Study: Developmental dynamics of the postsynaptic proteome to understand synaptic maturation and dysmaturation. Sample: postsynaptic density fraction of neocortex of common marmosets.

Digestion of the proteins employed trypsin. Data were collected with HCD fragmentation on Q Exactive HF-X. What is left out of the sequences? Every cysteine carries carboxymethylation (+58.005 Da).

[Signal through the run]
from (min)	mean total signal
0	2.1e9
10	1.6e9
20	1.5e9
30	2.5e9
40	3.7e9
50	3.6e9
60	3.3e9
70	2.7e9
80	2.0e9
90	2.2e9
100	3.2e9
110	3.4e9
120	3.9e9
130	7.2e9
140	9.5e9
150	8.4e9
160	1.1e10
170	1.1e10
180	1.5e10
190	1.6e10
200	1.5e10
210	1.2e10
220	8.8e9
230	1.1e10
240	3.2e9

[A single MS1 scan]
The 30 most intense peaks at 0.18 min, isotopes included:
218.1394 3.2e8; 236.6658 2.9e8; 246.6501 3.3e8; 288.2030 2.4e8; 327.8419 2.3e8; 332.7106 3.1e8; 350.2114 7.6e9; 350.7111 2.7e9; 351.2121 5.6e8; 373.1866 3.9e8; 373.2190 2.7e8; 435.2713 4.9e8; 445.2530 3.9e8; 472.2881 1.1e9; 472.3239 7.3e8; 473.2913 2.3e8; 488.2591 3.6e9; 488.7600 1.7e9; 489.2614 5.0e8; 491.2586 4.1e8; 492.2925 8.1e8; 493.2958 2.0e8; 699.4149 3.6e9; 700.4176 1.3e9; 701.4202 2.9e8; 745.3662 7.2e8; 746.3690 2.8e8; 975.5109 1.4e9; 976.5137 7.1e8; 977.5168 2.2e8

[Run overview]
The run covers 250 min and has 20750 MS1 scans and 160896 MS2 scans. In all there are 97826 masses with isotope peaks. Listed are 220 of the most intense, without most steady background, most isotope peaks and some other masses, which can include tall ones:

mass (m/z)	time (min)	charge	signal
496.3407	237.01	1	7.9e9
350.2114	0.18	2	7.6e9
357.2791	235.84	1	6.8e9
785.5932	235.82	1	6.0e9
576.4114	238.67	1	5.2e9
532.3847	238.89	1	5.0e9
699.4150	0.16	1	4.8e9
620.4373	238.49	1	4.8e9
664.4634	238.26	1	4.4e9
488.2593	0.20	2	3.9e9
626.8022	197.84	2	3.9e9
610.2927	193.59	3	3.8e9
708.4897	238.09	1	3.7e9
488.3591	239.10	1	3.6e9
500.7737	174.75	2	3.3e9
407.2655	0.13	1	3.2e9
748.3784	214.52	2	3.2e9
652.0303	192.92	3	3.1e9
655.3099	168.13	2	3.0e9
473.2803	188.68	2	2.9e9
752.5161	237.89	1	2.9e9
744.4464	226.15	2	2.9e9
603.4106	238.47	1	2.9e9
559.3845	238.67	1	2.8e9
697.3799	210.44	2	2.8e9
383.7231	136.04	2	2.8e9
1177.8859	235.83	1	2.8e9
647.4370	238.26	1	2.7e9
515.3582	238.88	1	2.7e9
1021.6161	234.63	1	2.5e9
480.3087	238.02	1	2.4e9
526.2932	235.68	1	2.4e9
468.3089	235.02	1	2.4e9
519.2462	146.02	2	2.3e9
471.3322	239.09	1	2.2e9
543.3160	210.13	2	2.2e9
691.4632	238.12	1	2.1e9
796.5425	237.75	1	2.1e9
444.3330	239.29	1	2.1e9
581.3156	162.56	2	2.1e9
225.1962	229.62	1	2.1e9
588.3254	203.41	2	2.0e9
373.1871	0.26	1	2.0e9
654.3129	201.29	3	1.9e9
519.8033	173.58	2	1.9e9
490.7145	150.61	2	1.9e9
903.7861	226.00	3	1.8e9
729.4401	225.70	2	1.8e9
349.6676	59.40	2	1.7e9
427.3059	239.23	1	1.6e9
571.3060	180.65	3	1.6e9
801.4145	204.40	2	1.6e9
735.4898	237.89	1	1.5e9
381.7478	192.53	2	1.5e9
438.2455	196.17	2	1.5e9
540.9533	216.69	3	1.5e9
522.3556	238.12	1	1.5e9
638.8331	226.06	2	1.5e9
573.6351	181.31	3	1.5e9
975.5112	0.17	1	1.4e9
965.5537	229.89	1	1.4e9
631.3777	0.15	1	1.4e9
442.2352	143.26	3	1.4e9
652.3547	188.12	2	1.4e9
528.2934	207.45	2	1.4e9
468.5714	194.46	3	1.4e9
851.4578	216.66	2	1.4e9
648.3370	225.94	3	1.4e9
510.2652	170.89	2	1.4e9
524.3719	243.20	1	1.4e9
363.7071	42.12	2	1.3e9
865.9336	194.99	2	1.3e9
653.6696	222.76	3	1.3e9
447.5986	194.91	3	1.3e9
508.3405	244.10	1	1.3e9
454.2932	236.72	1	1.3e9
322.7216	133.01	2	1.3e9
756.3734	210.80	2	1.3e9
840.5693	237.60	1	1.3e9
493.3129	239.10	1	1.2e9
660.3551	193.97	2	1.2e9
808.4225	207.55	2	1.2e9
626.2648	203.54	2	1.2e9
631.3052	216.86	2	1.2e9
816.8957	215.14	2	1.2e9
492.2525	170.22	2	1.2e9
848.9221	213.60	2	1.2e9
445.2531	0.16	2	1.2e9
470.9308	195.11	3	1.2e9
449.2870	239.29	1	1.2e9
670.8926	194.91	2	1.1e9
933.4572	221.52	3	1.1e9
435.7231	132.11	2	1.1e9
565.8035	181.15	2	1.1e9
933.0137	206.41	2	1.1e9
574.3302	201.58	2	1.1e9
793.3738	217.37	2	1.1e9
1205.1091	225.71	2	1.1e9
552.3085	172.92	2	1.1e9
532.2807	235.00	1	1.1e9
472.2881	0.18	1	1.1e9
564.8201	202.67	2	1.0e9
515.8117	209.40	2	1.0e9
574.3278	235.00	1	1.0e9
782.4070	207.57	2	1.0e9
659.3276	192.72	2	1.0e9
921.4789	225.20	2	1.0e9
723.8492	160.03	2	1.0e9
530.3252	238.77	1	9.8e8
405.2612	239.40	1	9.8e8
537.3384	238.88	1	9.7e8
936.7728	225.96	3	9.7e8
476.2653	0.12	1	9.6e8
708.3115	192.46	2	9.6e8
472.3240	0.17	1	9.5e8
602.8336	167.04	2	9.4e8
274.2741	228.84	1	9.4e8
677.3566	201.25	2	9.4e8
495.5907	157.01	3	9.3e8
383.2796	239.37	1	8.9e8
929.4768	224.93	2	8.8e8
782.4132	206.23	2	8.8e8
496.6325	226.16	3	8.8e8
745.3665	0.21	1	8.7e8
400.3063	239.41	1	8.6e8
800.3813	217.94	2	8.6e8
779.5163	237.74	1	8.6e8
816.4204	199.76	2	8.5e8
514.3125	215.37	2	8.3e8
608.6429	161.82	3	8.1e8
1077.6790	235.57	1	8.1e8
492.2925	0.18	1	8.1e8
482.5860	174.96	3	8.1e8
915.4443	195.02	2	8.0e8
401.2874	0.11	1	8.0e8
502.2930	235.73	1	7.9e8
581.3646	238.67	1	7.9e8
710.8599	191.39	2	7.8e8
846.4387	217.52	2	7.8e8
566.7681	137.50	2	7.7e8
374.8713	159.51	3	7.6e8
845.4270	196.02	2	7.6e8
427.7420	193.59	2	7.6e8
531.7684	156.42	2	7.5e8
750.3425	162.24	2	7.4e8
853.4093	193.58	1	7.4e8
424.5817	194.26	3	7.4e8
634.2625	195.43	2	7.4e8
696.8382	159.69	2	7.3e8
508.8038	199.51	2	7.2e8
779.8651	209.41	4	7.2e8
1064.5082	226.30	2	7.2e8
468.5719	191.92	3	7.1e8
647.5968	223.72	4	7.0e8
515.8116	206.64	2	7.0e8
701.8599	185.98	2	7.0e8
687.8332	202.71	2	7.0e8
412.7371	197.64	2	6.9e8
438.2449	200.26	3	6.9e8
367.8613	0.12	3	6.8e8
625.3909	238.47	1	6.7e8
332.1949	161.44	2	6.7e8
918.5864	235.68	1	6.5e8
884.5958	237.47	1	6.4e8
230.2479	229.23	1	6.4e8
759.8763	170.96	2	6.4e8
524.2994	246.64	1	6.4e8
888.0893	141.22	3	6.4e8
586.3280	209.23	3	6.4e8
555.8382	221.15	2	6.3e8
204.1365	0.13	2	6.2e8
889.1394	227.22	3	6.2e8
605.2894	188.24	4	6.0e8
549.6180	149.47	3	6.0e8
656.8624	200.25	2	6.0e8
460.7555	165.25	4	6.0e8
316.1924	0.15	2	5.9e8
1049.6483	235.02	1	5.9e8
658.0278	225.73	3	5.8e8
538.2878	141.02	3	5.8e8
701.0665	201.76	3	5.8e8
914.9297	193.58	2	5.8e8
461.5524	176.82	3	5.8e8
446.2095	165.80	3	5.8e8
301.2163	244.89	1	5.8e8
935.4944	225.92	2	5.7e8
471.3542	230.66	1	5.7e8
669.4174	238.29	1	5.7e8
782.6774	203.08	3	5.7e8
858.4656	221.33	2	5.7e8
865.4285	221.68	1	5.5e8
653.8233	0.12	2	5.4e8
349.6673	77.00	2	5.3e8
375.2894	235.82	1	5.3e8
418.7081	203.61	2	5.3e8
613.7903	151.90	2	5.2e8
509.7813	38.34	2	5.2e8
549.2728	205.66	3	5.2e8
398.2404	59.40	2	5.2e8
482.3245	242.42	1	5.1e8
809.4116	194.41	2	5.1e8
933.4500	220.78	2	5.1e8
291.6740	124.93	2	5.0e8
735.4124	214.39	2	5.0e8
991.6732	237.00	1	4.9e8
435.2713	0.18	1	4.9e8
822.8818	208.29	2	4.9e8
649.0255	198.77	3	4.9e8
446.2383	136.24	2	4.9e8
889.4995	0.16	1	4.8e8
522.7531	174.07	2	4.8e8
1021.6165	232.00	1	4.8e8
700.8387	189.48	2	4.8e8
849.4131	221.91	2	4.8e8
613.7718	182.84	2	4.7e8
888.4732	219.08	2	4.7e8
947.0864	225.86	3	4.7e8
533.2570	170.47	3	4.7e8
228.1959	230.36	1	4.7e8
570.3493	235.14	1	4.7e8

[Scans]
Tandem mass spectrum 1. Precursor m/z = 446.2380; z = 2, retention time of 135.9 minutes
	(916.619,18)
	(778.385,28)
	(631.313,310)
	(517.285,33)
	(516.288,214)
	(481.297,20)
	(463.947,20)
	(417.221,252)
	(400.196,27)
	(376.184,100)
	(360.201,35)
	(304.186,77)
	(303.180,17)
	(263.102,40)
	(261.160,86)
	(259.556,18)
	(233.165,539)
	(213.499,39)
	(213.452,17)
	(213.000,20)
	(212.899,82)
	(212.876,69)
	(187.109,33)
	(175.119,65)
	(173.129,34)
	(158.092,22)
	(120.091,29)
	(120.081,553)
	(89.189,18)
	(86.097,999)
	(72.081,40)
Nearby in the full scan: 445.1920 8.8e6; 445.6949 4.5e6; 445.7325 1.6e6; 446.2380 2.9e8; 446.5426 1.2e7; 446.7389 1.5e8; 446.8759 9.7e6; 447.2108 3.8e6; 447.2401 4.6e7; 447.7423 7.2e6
Rank 1: LFDVGGQR
P(correct): 99%
From: Guanine nucleotide-binding protein G(o) subunit alpha (GNAO1, A0A2R8P4V7)
Peaks accounted for: y1+ 175.12, y2+ 303.18, y3+ 360.20, y4+ 417.22, y5+ 516.29, y6+ 631.31, y7+ 778.39, b2+ 261.16, b3+ 376.18, y1-NH3+ 158.09, y4-NH3+ 400.20, a2+ 233.17, int(FD) 263.10, V immonium 72.08, L/I immonium 86.10, F immonium 120.08

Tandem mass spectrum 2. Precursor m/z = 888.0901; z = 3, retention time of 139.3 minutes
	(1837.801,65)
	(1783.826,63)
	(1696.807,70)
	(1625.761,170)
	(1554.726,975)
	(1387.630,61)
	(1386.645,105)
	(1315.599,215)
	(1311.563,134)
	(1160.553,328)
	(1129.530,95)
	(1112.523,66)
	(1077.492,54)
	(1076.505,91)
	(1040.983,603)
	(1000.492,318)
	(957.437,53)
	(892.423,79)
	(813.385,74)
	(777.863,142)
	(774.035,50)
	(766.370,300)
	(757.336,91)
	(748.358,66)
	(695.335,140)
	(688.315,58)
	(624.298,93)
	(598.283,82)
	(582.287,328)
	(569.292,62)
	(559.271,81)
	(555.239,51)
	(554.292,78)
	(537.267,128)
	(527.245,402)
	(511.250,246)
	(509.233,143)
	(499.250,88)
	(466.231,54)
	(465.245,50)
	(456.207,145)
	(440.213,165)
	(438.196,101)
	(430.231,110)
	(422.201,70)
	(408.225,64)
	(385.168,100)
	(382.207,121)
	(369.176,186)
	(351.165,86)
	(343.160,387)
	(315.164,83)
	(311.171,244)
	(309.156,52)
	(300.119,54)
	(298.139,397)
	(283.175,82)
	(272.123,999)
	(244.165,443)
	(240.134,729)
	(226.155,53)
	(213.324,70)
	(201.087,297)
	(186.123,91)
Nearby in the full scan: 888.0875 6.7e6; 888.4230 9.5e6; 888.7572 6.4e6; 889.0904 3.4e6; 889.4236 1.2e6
Rank 1: AAEAPAAPAESAAPAAGEEPSKEEGEPK
P(correct): 99%
From: Brain acid soluble protein 1 (BASP1, F6PRD3)
Peaks accounted for: y2+ 244.17, y4+ 430.23, y5+ 559.27, y6+ 688.32, y9+ 1000.49, y10+ 1129.53, y12+ 1315.60, y13+ 1386.65, y15+ 1554.73, y15++ 777.86, y16+ 1625.76, y16++ 813.39, y17+ 1696.81, y18+ 1783.83, y18++ 892.42, y21++ 1040.98, y22++ 1076.51, y24++ 1160.55, b3+ 272.12, b4+ 343.16, b5+ 440.21, b6+ 511.25, b7+ 582.29, y2-H2O+ 226.16, b5-H2O+ 422.20, a4+ 315.16, a7+ 554.29, int(AE) 201.09, int(APA) 240.13, int(EAP) 298.14, int(APAA) 311.17, int(AEAP) 369.18, int(PAES) 385.17, int(PAAPA) 408.23, int(PAESA) 456.21, int(PAESAA) 527.25, int(PAAPAE) 537.27, int(PAAGEE) 555.24

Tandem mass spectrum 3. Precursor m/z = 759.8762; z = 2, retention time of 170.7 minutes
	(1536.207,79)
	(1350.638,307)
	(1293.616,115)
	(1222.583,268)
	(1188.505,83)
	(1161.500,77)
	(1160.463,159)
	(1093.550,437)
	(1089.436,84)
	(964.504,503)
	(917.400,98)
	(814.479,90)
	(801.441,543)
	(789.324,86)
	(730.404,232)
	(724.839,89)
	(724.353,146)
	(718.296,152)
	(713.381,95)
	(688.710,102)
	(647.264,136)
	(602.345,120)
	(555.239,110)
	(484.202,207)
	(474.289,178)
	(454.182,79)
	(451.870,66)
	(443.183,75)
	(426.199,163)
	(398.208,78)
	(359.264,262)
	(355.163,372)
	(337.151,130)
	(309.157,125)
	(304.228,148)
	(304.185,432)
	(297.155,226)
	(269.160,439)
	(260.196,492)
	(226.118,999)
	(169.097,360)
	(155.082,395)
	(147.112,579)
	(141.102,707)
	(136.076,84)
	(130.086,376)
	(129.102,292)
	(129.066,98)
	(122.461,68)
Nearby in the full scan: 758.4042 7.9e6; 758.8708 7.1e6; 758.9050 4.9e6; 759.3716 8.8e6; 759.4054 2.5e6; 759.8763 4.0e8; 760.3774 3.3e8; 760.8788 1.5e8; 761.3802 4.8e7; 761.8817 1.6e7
Rank 1: APGAEEYAQQDVLK
P(correct): 99%
From: 2',3'-cyclic-nucleotide 3'-phosphodiesterase (CNP, A0A8I3X301)
Peaks accounted for: y1+ 147.11, y2+ 260.20, y3+ 359.26, y4+ 474.29, y5+ 602.35, y6+ 730.40, y7+ 801.44, y8+ 964.50, y9+ 1093.55, y10+ 1222.58, y11+ 1293.62, y12+ 1350.64, y13++ 724.35, b2+ 169.10, b3+ 226.12, b4+ 297.16, b5+ 426.20, b6+ 555.24, b7+ 718.30, b8+ 789.32, b9+ 917.40, b11+ 1160.46, y1-H2O+ 129.10, y1-NH3+ 130.09, y6-NH3+ 713.38, a2+ 141.10, a4+ 269.16, int(GA) 129.07, int(PG) 155.08, int(AQQD) 443.18, int(PGAEE) 484.20, int(PGAEEY) 647.26, Y immonium 136.08

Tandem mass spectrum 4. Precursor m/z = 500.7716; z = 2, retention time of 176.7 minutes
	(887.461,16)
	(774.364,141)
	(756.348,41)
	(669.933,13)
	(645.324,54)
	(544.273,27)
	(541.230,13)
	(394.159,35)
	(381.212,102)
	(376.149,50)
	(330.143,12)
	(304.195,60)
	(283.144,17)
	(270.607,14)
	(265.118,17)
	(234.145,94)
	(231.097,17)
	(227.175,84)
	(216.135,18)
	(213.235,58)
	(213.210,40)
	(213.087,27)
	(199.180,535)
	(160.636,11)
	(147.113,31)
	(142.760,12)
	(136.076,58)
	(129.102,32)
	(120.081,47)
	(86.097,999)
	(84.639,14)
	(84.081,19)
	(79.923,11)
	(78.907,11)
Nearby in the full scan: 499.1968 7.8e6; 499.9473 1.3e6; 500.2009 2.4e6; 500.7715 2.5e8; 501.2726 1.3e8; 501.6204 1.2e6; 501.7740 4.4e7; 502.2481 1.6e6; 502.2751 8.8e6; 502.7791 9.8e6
Rank 1: LIETYFSK
P(correct): 99%
From: Myelin proteolipid protein (PLP1, F7F5H2)
Peaks accounted for: y1+ 147.11, y2+ 234.15, y3+ 381.21, y4+ 544.27, y5+ 645.32, y6+ 774.36, y7+ 887.46, b2+ 227.18, y1-H2O+ 129.10, y2-H2O+ 216.14, y6-H2O+ 756.35, a2+ 199.18, int(ET-H2O) 213.09, int(ET) 231.10, int(TY) 265.12, int(ETY-H2O) 376.15, int(ETY) 394.16, int(ETYF) 541.23, K-NH3 immonium 84.08, L/I immonium 86.10, F immonium 120.08, Y immonium 136.08

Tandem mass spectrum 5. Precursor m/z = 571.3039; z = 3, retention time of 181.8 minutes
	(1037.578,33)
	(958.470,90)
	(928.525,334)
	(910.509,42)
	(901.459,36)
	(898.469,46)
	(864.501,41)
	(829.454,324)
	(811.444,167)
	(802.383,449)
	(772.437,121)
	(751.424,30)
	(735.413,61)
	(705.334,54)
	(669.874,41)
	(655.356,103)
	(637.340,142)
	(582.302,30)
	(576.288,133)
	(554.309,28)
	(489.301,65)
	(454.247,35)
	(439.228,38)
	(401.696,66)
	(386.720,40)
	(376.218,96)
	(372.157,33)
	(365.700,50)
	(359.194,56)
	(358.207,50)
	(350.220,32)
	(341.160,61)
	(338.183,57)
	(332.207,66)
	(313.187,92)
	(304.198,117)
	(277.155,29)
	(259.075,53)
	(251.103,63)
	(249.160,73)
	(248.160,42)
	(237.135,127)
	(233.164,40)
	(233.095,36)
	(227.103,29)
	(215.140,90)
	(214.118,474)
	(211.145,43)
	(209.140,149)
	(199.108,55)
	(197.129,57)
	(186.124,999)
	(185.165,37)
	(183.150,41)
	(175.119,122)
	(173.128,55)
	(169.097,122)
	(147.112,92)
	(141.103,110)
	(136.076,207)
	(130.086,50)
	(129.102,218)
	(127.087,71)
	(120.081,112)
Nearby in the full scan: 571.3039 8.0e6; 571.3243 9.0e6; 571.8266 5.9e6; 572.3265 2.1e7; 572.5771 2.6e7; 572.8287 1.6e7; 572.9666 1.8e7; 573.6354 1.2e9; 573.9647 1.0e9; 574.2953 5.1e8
Rank 1: HVLFGTVGVPEHTYR
P(correct): 99%
From: Thy-1 membrane glycoprotein (THY1, A0A5F4WGV9)
Peaks accounted for: y1+ 175.12, y2+ 338.18, y3+ 439.23, y4+ 576.29, y5+ 705.33, y6+ 802.38, y6++ 401.70, y7+ 901.46, y8+ 958.47, b2+ 237.14, b3+ 350.22, b5+ 554.31, b6+ 655.36, b8+ 811.44, b9+ 910.51, b12++ 637.34, b3-H2O+ 332.21, a2+ 209.14, F immonium 120.08, Y immonium 136.08

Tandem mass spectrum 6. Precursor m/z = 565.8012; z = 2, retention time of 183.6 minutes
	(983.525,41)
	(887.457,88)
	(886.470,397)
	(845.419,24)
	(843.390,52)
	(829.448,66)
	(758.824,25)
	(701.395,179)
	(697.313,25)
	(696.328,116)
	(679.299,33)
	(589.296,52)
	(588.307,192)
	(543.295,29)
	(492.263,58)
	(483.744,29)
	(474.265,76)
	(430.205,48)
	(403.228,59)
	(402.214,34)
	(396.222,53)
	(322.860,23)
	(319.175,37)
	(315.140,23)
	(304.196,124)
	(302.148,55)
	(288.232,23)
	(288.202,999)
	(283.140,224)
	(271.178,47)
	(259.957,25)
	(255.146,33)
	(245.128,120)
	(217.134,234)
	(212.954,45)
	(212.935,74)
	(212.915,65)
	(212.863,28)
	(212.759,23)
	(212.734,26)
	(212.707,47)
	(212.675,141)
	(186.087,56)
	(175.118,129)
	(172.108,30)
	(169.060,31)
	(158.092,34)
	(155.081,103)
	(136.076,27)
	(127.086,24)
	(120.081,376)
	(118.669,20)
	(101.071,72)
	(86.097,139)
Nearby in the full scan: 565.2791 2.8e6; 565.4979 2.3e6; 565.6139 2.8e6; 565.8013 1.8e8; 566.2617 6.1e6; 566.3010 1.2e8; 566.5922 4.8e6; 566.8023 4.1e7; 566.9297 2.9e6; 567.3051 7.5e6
Rank 1: FPGQLNADLR
P(correct): 99%
From: Tubulin beta chain (TUBB2B, A0A8I3WLG8) (or a close relative)
Peaks accounted for: y1+ 175.12, y2+ 288.20, y3+ 403.23, y4+ 474.27, y5+ 588.31, y6+ 701.40, y7+ 829.45, y8+ 886.47, y9+ 983.53, y9++ 492.26, b2+ 245.13, b3+ 302.15, b4+ 430.21, b5+ 543.30, b8+ 843.39, y1-NH3+ 158.09, y2-NH3+ 271.18, y9-NH3++ 483.74, a2+ 217.13, a4+ 402.21, int(PG-CO) 127.09, int(PG) 155.08, int(GQ) 186.09, int(PGQ) 283.14, int(PGQL) 396.22, L/I immonium 86.10, Q immonium 101.07, F immonium 120.08

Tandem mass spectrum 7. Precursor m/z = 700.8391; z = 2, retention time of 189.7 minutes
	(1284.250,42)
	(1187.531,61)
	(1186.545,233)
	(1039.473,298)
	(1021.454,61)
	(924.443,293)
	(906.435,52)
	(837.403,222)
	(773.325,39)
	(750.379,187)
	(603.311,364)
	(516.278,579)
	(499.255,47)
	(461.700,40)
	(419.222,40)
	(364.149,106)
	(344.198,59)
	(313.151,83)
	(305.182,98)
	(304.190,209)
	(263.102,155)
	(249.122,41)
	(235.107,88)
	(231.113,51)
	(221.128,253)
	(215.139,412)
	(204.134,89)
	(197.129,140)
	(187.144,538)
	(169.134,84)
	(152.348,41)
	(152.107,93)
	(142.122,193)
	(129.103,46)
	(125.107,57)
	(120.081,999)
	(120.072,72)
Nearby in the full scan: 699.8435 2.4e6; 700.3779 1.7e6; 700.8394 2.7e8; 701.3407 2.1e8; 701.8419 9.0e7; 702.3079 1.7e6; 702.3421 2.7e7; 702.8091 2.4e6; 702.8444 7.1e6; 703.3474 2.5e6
Rank 1: LTFDSSFSPNTGK
P(correct): 99%
From: Non-selective voltage-gated ion channel VDAC1 (VDAC1, U3BG37)
Peaks accounted for: y2+ 204.13, y3+ 305.18, y4+ 419.22, y5+ 516.28, y6+ 603.31, y7+ 750.38, y8+ 837.40, y9+ 924.44, y10+ 1039.47, y11+ 1186.55, b2+ 215.14, y1-H2O+ 129.10, y5-NH3+ 499.26, y9-H2O+ 906.44, y10-H2O+ 1021.45, b2-H2O+ 197.13, b3-H2O+ 344.20, a2+ 187.14, int(TF-CO) 221.13, int(TF-H2O) 231.11, int(SF) 235.11, int(TF) 249.12, int(FD) 263.10, int(PNT) 313.15, int(TFD) 364.15, F immonium 120.08

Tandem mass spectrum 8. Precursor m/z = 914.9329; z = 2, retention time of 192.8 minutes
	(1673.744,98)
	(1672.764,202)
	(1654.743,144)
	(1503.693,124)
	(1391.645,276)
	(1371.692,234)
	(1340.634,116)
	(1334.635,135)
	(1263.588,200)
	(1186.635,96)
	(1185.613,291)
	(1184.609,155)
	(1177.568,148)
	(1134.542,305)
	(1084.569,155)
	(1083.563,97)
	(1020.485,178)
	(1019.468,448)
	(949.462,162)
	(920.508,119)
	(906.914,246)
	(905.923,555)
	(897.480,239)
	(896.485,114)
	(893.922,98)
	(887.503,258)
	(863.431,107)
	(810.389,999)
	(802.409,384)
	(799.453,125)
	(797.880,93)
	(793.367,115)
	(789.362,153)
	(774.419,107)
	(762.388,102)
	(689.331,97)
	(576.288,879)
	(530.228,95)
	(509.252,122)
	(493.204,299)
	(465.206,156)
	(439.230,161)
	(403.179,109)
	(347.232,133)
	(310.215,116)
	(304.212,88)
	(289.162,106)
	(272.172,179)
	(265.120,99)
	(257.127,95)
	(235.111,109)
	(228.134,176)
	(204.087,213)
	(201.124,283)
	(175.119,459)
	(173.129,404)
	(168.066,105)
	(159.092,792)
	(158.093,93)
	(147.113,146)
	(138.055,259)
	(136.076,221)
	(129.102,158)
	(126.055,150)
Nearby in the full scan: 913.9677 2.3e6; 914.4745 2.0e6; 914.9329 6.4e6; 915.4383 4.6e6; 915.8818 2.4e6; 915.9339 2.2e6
Rank 1: FSWGAEGQRPGFGYGGR
P(correct): 90%
From: Myelin basic protein (MBP, F7I916)
Peaks accounted for: y1+ 175.12, y3+ 289.16, y5+ 509.25, y8+ 810.39, y11++ 576.29, y15++ 797.88, b2+ 235.11, b9+ 1019.47, b13++ 689.33, b16+ 1654.74, y1-NH3+ 158.09, y8-NH3+ 793.37, y9-NH3+ 949.46, y11-NH3+ 1134.54, y12-NH3+ 1263.59, y13-NH3+ 1334.64, y14-NH3+ 1391.65, y15-NH3++ 789.36, b3-H2O+ 403.18, p-H2O++ 905.92, Y immonium 136.08, W immonium 159.09

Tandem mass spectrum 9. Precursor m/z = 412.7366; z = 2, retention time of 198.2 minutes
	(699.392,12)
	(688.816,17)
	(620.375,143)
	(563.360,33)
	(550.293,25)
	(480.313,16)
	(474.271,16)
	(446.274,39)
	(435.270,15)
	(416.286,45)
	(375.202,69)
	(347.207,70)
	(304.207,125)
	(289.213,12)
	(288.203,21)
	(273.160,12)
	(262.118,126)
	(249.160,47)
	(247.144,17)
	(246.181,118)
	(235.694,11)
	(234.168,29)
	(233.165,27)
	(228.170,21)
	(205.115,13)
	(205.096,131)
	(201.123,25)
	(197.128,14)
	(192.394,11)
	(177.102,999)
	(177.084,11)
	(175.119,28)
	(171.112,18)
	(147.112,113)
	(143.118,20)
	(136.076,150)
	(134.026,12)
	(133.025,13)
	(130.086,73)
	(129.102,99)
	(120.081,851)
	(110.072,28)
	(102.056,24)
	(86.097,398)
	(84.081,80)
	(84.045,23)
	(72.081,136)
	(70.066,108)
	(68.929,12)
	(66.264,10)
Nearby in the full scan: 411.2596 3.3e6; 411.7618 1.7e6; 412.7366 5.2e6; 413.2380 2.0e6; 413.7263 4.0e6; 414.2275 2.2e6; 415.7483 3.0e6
Rank 1: GFGFGLVK
P(correct): 98%
From: Non-selective voltage-gated ion channel VDAC2 (VDAC2, U3BRF6)
Peaks accounted for: y1+ 147.11, y2+ 246.18, y4+ 416.29, y6+ 620.38, b2+ 205.10, b3+ 262.12, y1-H2O+ 129.10, y1-NH3+ 130.09, y2-H2O+ 228.17, a2+ 177.10, int(GL-CO) 143.12, int(GL) 171.11, int(GFGL) 375.20, V immonium 72.08, K-NH3 immonium 84.08, L/I immonium 86.10, F immonium 120.08

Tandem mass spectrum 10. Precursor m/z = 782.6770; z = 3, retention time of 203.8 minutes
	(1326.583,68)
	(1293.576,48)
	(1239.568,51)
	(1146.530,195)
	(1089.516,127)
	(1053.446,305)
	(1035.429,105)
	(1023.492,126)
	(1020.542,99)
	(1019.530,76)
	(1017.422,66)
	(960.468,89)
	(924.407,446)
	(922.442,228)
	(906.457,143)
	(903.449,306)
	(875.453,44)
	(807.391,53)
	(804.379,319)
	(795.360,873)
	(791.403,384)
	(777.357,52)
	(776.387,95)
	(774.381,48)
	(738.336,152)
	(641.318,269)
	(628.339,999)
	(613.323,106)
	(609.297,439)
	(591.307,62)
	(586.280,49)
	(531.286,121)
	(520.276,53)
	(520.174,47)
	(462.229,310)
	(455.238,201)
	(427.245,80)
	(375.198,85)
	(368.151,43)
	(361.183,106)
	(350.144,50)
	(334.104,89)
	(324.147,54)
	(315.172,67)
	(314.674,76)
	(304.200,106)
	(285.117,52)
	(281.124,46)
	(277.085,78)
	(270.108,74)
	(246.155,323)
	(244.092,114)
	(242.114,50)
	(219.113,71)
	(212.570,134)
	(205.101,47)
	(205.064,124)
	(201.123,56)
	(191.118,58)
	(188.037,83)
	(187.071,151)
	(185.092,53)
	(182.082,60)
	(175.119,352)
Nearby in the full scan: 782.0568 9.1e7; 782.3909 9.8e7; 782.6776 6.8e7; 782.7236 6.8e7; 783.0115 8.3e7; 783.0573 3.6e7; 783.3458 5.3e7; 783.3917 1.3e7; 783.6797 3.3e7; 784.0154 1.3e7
Rank 1: AFVHWYVGEGM[Oxidation]EEGEFSEAR
P(correct): 99%
From: Tubulin alpha-1B chain (Tuba1b, P05213, Mus musculus) (or a close relative)
Peaks accounted for: y1+ 175.12, y2+ 246.16, y3+ 375.20, y4+ 462.23, y5+ 609.30, y6+ 738.34, y7+ 795.36, y8+ 924.41, y9+ 1053.45, b2+ 219.11, b4+ 455.24, b5+ 641.32, b6+ 804.38, b7+ 903.45, b8+ 960.47, b9+ 1089.52, b10+ 1146.53, b11+ 1293.58, y7-H2O+ 777.36, y9-H2O+ 1035.43, a2+ 191.12, a4+ 427.25, a5+ 613.32, a6+ 776.39, a7+ 875.45, int(GE) 187.07, int(GM[Oxidation]) 205.06, int(GEG) 244.09, int(M[Oxidation]E) 277.09, int(HW) 324.15, int(EGM[Oxidation]) 334.10, int(VHWY) 586.28

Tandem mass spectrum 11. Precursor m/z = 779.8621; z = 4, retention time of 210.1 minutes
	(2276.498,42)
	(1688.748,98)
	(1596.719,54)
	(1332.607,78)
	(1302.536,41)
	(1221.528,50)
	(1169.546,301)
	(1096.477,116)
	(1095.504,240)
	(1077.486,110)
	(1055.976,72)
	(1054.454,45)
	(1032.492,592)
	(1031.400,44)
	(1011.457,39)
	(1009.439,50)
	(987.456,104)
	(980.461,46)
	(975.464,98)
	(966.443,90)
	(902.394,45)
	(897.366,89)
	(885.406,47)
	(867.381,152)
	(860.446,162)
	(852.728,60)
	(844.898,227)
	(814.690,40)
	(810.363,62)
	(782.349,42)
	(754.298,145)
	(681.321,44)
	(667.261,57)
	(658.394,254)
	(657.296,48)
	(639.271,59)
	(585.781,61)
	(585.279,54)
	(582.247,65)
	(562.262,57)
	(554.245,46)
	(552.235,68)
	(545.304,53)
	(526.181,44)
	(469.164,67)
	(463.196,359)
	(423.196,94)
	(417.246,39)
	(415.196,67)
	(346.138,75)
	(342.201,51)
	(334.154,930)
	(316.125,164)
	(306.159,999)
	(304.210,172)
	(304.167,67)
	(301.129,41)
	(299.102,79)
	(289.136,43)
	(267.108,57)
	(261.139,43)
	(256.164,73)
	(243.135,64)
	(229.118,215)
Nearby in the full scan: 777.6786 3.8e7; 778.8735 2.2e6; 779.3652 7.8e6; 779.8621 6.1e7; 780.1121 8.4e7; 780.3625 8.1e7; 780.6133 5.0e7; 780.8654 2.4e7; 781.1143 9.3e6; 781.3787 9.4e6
Rank 1: FWEVISDEHGIDPTGTYHGDSDLQLER
P(correct): 99%
From: Tubulin beta-4A chain (Tubb4a, Q9D6F9, Mus musculus) (or a close relative)
Peaks accounted for: y2+ 304.17, y3+ 417.25, y4+ 545.30, y5+ 658.39, y7+ 860.45, y8+ 975.46, y9+ 1032.49, y10+ 1169.55, y10++ 585.28, y11+ 1332.61, y15+ 1688.75, y15++ 844.90, y16++ 902.39, y18++ 987.46, y19++ 1055.98, y22++ 1221.53, y22+++ 814.69, y24+++ 885.41, b2+ 334.15, b3+ 463.20, b4+ 562.26, b11++ 657.30, a2+ 306.16, int(EV) 229.12, int(LE) 243.14, int(EH) 267.11, int(YH) 301.13, int(WE) 316.13, int(EVI) 342.20, int(WEV) 415.20, int(HGID) 423.20, int(SDEH) 469.16, y10++ 13C 585.78

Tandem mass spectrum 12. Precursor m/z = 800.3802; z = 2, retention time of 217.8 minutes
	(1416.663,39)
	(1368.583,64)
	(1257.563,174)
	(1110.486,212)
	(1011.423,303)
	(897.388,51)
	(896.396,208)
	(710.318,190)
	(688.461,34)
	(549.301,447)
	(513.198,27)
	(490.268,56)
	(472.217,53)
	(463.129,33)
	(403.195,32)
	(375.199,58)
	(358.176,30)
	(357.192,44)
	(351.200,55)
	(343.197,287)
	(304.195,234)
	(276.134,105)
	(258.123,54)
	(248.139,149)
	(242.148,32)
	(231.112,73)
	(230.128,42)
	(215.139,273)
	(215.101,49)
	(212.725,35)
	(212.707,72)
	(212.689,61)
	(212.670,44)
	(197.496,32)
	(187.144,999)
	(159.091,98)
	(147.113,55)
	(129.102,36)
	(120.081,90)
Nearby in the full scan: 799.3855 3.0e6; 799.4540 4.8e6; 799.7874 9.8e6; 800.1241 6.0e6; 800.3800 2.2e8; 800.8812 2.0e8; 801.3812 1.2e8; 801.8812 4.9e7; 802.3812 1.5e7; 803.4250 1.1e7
Rank 1: TIQFVDWCPTGFK
P(correct): 99%
From: Tubulin alpha-1A chain (Tuba1a, P68369, Mus musculus) (or a close relative)
Peaks accounted for: y1+ 147.11, y3+ 351.20, y5+ 549.30, y6+ 710.32, y7+ 896.40, y8+ 1011.42, y9+ 1110.49, y10+ 1257.56, b2+ 215.14, b3+ 343.20, b4+ 490.27, y1-H2O+ 129.10, y11-NH3+ 1368.58, a2+ 187.14, int(VD) 215.10, int(IQ) 242.15, int(QF-CO) 248.14, int(QF) 276.13, int(PTGF) 403.20, int(DWC) 463.13, F immonium 120.08, W immonium 159.09

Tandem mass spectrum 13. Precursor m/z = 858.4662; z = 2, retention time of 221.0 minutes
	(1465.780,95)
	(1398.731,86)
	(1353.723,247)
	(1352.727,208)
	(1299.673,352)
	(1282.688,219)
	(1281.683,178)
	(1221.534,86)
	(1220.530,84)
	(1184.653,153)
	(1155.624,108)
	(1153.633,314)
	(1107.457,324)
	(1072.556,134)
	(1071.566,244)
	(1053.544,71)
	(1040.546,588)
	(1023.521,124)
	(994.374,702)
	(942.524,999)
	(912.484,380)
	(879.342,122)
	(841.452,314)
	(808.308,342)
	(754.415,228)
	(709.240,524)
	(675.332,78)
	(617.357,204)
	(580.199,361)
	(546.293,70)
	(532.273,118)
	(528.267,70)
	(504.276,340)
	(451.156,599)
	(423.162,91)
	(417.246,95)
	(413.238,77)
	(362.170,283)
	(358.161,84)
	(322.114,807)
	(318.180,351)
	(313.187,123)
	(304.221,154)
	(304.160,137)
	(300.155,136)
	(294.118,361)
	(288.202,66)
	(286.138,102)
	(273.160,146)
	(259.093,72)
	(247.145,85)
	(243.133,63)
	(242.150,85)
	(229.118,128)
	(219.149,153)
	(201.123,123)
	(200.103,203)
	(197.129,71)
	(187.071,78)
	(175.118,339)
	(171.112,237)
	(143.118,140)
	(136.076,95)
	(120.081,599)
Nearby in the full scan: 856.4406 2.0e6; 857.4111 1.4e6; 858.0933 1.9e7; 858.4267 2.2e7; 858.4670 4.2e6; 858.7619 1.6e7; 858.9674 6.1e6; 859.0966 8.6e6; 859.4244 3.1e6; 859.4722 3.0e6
Rank 1: AVFVDLEPTVIDEIR
P(correct): 99%
From: Tubulin alpha-4A chain (Tuba4a, P68368, Mus musculus)
Peaks accounted for: y1+ 175.12, y2+ 288.20, y8+ 942.52, y12+ 1398.73, b2+ 171.11, b3+ 318.18, b4+ 417.25, b5+ 532.27, b10+ 1071.57, b11+ 1184.65, b12+ 1299.67, a2+ 143.12, a5+ 504.28, int(DLE) 358.16, int(FVD) 362.17, F immonium 120.08

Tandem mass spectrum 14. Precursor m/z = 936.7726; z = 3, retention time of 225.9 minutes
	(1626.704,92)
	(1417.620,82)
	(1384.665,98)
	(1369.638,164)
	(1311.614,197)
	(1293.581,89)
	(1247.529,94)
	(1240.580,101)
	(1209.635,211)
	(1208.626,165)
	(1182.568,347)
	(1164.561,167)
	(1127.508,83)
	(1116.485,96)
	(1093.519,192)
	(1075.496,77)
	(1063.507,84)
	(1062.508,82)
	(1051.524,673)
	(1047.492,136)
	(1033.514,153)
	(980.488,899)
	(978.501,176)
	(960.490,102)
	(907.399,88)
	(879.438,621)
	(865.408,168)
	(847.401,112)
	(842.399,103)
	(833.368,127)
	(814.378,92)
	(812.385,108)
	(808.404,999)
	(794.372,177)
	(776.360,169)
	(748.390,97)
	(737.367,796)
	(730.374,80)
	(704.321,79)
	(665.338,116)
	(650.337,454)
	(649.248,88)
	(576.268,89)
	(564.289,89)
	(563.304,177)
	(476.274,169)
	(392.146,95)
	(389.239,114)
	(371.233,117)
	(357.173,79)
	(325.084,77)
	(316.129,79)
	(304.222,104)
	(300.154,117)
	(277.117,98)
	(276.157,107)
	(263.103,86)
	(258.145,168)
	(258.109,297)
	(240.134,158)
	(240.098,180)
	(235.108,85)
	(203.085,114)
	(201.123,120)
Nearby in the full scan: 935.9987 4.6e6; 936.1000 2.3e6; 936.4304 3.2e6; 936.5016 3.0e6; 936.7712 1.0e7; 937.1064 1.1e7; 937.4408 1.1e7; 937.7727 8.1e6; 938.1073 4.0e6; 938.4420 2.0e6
Rank 1: EKLCYVALDFEQEMATAASSSSLEK
P(correct): 99%
From: Actin, cytoplasmic 2 (Actg1, P63260, Mus musculus) (or a close relative)
Peaks accounted for: y2+ 276.16, y3+ 389.24, y4+ 476.27, y5+ 563.30, y6+ 650.34, y7+ 737.37, y8+ 808.40, y9+ 879.44, y10+ 980.49, y11+ 1051.52, y12+ 1182.57, y13+ 1311.61, b2+ 258.15, b3+ 371.23, b6+ 794.37, b7+ 865.41, b8+ 978.50, b9+ 1093.52, b10+ 1240.58, b11+ 1369.64, b13+ 1626.70, y11-H2O+ 1033.51, y12-H2O+ 1164.56, y13-H2O+ 1293.58, y17-NH3++ 907.40, b2-H2O+ 240.13, b4-NH3++ 258.11, b6-H2O+ 776.36, b7-H2O+ 847.40, b8-H2O+ 960.49, b9-H2O+ 1075.50, int(SL) 201.12, int(MA) 203.09, int(DF-CO) 235.11, int(DF) 263.10, int(FE) 277.12, int(ALD) 300.15, int(CY) 325.08, int(DFE) 392.15

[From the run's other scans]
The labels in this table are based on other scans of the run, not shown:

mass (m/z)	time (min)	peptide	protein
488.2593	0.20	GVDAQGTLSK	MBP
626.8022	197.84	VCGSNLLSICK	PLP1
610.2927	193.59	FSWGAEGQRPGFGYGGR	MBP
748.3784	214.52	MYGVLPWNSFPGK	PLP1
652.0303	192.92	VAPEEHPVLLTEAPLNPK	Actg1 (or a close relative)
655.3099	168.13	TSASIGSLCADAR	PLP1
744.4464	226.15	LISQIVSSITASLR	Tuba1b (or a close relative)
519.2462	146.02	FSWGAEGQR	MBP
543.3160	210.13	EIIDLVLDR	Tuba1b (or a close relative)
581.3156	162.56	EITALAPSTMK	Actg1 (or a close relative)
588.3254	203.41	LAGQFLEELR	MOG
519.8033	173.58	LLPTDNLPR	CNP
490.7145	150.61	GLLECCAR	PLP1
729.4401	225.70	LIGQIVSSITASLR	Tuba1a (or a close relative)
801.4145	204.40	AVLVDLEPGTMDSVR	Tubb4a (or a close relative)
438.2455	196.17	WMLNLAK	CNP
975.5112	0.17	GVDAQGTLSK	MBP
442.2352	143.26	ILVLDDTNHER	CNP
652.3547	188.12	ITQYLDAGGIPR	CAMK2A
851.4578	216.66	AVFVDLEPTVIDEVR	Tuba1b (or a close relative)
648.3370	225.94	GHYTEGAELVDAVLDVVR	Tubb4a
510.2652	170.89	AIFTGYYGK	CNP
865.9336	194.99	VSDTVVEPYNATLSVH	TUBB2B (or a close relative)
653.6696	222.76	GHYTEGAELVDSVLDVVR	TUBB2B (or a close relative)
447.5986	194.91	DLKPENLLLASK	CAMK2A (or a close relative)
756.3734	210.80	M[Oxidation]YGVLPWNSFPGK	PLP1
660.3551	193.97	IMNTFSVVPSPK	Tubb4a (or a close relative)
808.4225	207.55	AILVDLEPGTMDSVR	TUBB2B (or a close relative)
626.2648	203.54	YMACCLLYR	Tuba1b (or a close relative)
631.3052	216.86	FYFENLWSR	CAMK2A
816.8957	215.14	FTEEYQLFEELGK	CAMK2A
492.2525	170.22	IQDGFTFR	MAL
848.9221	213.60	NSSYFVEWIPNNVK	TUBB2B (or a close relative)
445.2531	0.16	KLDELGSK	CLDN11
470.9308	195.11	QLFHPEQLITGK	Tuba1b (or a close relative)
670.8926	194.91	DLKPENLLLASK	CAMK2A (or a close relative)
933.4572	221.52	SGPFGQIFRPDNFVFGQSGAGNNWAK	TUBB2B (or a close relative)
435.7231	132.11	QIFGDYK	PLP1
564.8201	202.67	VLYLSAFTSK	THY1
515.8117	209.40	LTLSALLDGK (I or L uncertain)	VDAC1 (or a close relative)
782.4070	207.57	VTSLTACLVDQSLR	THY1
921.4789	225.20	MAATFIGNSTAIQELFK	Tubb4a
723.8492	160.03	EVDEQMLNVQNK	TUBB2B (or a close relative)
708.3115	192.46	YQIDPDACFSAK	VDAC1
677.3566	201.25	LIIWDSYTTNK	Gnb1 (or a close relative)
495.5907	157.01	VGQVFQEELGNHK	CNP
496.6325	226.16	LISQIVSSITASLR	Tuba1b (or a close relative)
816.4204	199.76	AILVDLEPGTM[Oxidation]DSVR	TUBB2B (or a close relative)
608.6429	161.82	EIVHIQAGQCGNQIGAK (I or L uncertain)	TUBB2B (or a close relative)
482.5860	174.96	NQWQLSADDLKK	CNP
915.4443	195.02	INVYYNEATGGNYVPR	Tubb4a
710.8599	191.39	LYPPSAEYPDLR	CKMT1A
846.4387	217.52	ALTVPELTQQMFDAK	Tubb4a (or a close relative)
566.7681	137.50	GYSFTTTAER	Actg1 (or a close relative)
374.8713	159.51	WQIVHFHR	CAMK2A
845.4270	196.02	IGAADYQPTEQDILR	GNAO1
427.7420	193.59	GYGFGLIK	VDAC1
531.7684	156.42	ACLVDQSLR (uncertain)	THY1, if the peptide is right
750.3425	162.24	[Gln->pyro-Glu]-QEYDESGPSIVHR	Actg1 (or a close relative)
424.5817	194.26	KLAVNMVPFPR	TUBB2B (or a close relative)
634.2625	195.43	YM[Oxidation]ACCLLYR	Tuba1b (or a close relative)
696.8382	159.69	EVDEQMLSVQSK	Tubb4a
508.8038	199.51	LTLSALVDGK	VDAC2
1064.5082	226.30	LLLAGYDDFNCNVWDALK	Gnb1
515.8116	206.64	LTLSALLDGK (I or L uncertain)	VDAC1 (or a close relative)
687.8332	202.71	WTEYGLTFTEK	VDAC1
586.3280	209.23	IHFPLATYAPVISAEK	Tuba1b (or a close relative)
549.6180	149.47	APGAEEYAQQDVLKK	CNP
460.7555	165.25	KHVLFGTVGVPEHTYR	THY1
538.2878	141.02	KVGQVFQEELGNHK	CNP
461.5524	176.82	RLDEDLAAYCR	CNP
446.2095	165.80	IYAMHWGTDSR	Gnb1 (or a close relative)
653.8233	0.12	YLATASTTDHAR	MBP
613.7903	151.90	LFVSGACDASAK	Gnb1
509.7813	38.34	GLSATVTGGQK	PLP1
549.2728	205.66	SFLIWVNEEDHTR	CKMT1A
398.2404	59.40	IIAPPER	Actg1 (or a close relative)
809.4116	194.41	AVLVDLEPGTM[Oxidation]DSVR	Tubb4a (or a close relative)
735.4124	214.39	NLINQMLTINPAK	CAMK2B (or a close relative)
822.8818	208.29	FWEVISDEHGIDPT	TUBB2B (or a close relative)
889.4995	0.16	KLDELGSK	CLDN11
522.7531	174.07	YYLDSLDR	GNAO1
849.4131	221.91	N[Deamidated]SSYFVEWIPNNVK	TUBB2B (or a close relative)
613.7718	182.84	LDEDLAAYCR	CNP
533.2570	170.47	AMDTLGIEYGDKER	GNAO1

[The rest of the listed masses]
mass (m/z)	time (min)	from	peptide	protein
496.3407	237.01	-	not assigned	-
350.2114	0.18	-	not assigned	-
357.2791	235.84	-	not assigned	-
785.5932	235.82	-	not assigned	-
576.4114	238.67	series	likely an ethoxylated polymer, one of a series with steps of C2H4O	-
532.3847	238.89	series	likely an ethoxylated polymer, one of a series with steps of C2H4O	-
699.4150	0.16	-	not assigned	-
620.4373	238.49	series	likely an ethoxylated polymer, one of a series with steps of C2H4O	-
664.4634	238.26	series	likely an ethoxylated polymer, one of a series with steps of C2H4O	-
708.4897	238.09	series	likely an ethoxylated polymer, one of a series with steps of C2H4O	-
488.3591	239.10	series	likely an ethoxylated polymer, one of a series with steps of C2H4O	-
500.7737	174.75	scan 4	LIETYFSK	PLP1
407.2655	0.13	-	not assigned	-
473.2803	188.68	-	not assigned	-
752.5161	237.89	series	likely an ethoxylated polymer, one of a series with steps of C2H4O	-
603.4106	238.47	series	likely an ethoxylated polymer, one of a series with steps of C2H4O	-
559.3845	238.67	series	likely an ethoxylated polymer, one of a series with steps of C2H4O	-
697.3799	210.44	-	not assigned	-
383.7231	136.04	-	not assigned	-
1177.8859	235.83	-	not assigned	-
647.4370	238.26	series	likely an ethoxylated polymer, one of a series with steps of C2H4O	-
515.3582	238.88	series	likely an ethoxylated polymer, one of a series with steps of C2H4O	-
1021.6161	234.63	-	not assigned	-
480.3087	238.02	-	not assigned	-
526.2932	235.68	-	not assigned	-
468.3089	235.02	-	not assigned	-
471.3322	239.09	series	likely an ethoxylated polymer, one of a series with steps of C2H4O	-
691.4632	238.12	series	likely an ethoxylated polymer, one of a series with steps of C2H4O	-
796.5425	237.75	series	likely an ethoxylated polymer, one of a series with steps of C2H4O	-
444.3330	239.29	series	likely an ethoxylated polymer, one of a series with steps of C2H4O	-
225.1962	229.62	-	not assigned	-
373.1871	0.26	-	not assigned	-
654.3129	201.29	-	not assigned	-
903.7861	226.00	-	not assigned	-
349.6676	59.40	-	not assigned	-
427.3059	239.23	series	likely an ethoxylated polymer, one of a series with steps of C2H4O	-
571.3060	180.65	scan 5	HVLFGTVGVPEHTYR	THY1
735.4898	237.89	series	likely an ethoxylated polymer, one of a series with steps of C2H4O	-
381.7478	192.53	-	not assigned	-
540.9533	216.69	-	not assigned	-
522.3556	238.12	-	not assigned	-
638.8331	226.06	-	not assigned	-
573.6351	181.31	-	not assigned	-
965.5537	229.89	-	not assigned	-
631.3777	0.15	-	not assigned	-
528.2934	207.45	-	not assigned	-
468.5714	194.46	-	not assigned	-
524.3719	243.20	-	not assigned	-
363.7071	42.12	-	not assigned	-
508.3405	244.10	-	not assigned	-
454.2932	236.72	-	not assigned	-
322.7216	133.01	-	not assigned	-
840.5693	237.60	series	likely an ethoxylated polymer, one of a series with steps of C2H4O	-
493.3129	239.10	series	likely an ethoxylated polymer, one of a series with steps of C2H4O	-
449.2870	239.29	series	likely an ethoxylated polymer, one of a series with steps of C2H4O	-
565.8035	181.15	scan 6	FPGQLNADLR	TUBB2B (or a close relative)
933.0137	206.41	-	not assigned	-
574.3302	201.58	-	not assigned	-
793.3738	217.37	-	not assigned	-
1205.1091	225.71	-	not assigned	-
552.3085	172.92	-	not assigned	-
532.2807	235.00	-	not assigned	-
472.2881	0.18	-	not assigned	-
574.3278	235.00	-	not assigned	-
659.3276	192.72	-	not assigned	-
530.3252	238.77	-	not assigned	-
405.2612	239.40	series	likely an ethoxylated polymer, one of a series with steps of C2H4O	-
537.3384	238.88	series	likely an ethoxylated polymer, one of a series with steps of C2H4O	-
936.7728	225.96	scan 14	EKLCYVALDFEQEMATAASSSSLEK	Actg1 (or a close relative)
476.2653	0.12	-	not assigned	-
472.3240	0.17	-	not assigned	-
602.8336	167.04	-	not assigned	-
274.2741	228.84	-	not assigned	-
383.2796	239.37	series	likely an ethoxylated polymer, one of a series with steps of C2H4O	-
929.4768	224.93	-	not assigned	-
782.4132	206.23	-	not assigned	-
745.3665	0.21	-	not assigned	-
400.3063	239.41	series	likely an ethoxylated polymer, one of a series with steps of C2H4O	-
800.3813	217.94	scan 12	TIQFVDWCPTGFK	Tuba1a (or a close relative)
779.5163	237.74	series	likely an ethoxylated polymer, one of a series with steps of C2H4O	-
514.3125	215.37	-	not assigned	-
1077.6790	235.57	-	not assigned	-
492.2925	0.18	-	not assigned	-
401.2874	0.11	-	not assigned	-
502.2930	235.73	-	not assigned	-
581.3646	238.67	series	likely an ethoxylated polymer, one of a series with steps of C2H4O	-
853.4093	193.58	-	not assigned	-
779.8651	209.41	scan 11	FWEVISDEHGIDPTGTYHGDSDLQLER	Tubb4a (or a close relative)
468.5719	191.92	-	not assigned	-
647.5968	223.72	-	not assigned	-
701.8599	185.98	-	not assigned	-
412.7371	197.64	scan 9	GFGFGLVK	VDAC2
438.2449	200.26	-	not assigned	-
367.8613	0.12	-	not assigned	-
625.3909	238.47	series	likely an ethoxylated polymer, one of a series with steps of C2H4O	-
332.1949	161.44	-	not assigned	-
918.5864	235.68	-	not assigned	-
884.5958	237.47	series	likely an ethoxylated polymer, one of a series with steps of C2H4O	-
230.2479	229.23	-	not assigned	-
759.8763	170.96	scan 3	APGAEEYAQQDVLK	CNP
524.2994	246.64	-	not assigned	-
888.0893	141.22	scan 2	AAEAPAAPAESAAPAAGEEPSKEEGEPK	BASP1
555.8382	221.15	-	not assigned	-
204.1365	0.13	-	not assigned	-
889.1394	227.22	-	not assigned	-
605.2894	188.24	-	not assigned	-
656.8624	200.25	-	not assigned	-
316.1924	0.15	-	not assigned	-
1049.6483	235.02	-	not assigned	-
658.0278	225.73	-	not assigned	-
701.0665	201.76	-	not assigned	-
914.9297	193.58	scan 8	FSWGAEGQRPGFGYGGR	MBP
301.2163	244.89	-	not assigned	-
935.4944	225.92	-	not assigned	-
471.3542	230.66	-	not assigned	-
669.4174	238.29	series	likely an ethoxylated polymer, one of a series with steps of C2H4O	-
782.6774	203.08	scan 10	AFVHWYVGEGM[Oxidation]EEGEFSEAR	Tuba1b (or a close relative)
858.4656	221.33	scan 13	AVFVDLEPTVIDEIR	Tuba4a
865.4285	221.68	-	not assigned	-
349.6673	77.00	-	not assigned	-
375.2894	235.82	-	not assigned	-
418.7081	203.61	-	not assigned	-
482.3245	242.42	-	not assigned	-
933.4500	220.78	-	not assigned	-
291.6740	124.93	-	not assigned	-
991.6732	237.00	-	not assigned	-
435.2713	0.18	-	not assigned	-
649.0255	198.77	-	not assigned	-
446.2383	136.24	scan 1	LFDVGGQR	GNAO1
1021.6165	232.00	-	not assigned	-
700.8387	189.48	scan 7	LTFDSSFSPNTGK	VDAC1
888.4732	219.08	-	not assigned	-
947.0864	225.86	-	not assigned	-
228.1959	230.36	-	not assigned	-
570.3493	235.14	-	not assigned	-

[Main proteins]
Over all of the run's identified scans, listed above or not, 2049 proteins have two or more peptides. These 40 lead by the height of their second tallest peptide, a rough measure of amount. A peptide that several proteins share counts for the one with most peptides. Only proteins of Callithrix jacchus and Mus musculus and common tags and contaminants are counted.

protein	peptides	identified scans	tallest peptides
Myelin basic protein (MBP, F7I916)	37	297	6.6e9 4.1e9 3.9e9
Myelin proteolipid protein (PLP1, F7F5H2)	31	164	3.9e9 3.3e9 3.2e9
Actin, cytoplasmic 2 (Actg1, P63260, Mus musculus)	96	394	3.1e9 2.2e9 2.1e9
Tubulin alpha-1B chain (Tuba1b, P05213, Mus musculus) (or a close relative)	117	345	2.9e9 2.2e9 1.7e9
2',3'-cyclic-nucleotide 3'-phosphodiesterase (CNP, A0A8I3X301)	87	337	1.9e9 1.5e9 1.4e9
Tubulin beta-4A chain (Tubb4a, Q9D6F9, Mus musculus)	35	138	1.6e9 1.4e9 1.2e9
Tubulin beta chain (TUBB2B, A0A8I3WLG8)	99	386	1.6e9 1.3e9 1.3e9
calcium/calmodulin-dependent protein kinase (CAMK2A, A0A5F4WBQ7)	95	278	1.4e9 1.2e9 1.2e9
Non-selective voltage-gated ion channel VDAC1 (VDAC1, U3BG37)	39	151	1.1e9 1.0e9 9.6e8
Thy-1 membrane glycoprotein (THY1, A0A5F4WGV9)	20	44	1.6e9 1.0e9 1.0e9
Tubulin alpha-1A chain (Tuba1a, P68369, Mus musculus) (or a close relative)	3	11	1.8e9 8.6e8 4.8e6
Guanine nucleotide-binding protein G(o) subunit alpha (GNAO1, A0A2R8P4V7)	74	196	8.0e8 7.6e8 7.0e8
Guanine nucleotide-binding protein G(I)/G(S)/G(T) subunit beta-1 (Gnb1, P62874, Mus musculus)	43	90	9.4e8 7.2e8 5.8e8
Non-selective voltage-gated ion channel VDAC2 (VDAC2, U3BRF6)	22	85	7.2e8 6.9e8 4.2e8
Creatine kinase U-type, mitochondrial (CKMT1A, B0KWF4)	45	103	7.8e8 5.2e8 4.6e8
Tubulin alpha-4A chain (Tuba4a, P68368, Mus musculus)	16	29	5.7e8 4.9e8 2.8e8
calcium/calmodulin-dependent protein kinase (CAMK2B, F7CW72)	42	148	5.0e8 4.6e8 3.0e8
Myelin-oligodendrocyte glycoprotein (MOG, Q29ZQ1)	24	114	2.0e9 4.6e8 4.1e8
hexokinase (HK1, F6WZV7)	84	211	4.6e8 4.3e8 2.8e8
Ras-related C3 botulinum toxin substrate 1 (Rac1, P63001, Mus musculus)	14	46	4.2e8 4.1e8 4.1e8
Septin (SEPT7, U3EJL5)	47	113	5.0e8 4.0e8 2.1e8
Brain acid soluble protein 1 (BASP1, F6PRD3)	17	95	6.4e8 3.8e8 1.9e8
Calmodulin-1 (Calm1, P0DP26, Mus musculus)	8	24	3.7e8 3.6e8 6.3e7
Tubulin beta-5 chain (Tubb5, P99024, Mus musculus)	10	30	3.9e8 3.5e8 2.8e8
Clathrin heavy chain (CLTC, A0A8I4A0I6)	204	417	3.7e8 3.4e8 3.3e8
14-3-3 protein gamma (Ywhag, P61982, Mus musculus)	20	50	4.2e8 3.3e8 1.1e8
Spectrin alpha chain, non-erythrocytic 1 (SPTAN1, U3CBW2)	269	775	3.3e8 3.2e8 3.0e8
Sodium/potassium-transporting ATPase subunit alpha-3 (Atp1a3, Q6PIC6, Mus musculus)	73	210	3.4e8 3.0e8 2.6e8
Serine protease 1 (PRSS1, P00760, Bos taurus), a common contaminant	7	17	4.6e8 3.0e8 3.0e8
Non-selective voltage-gated ion channel VDAC3 (VDAC3, A0A8J8XBM0)	24	58	3.9e8 2.9e8 1.9e8
Spectrin beta chain (SPTBN1, U3CSG0)	239	608	3.8e8 2.8e8 2.7e8
ADP/ATP translocase 2 (Slc25a5, P51881, Mus musculus)	22	37	3.2e8 2.7e8 1.8e8
Cytochrome c oxidase subunit (LOC100390127, F7DXQ1)	8	31	2.6e8 2.6e8 1.1e8
AP-2 complex subunit alpha (AP2A1, U3CAN6)	94	193	3.7e8 2.4e8 2.1e8
Cytochrome c oxidase subunit 2 (COX2, E1CJB2)	13	24	4.4e8 2.4e8 9.5e7
Synapsin-1 (SYN1, U3EAG2)	44	107	2.9e8 2.3e8 2.1e8
Claudin (CLDN11, F6Y431)	17	30	1.2e9 2.2e8 1.2e8
Contactin-1 (CNTN1, U3BT82)	72	168	3.5e8 2.1e8 1.8e8
Dynamin-1 (DNM1, A0A2R8P1W5)	73	156	3.0e8 2.1e8 1.9e8
Heat shock cognate 71 kDa protein (HSPA8, F7HVD2)	55	128	3.1e8 2.1e8 2.1e8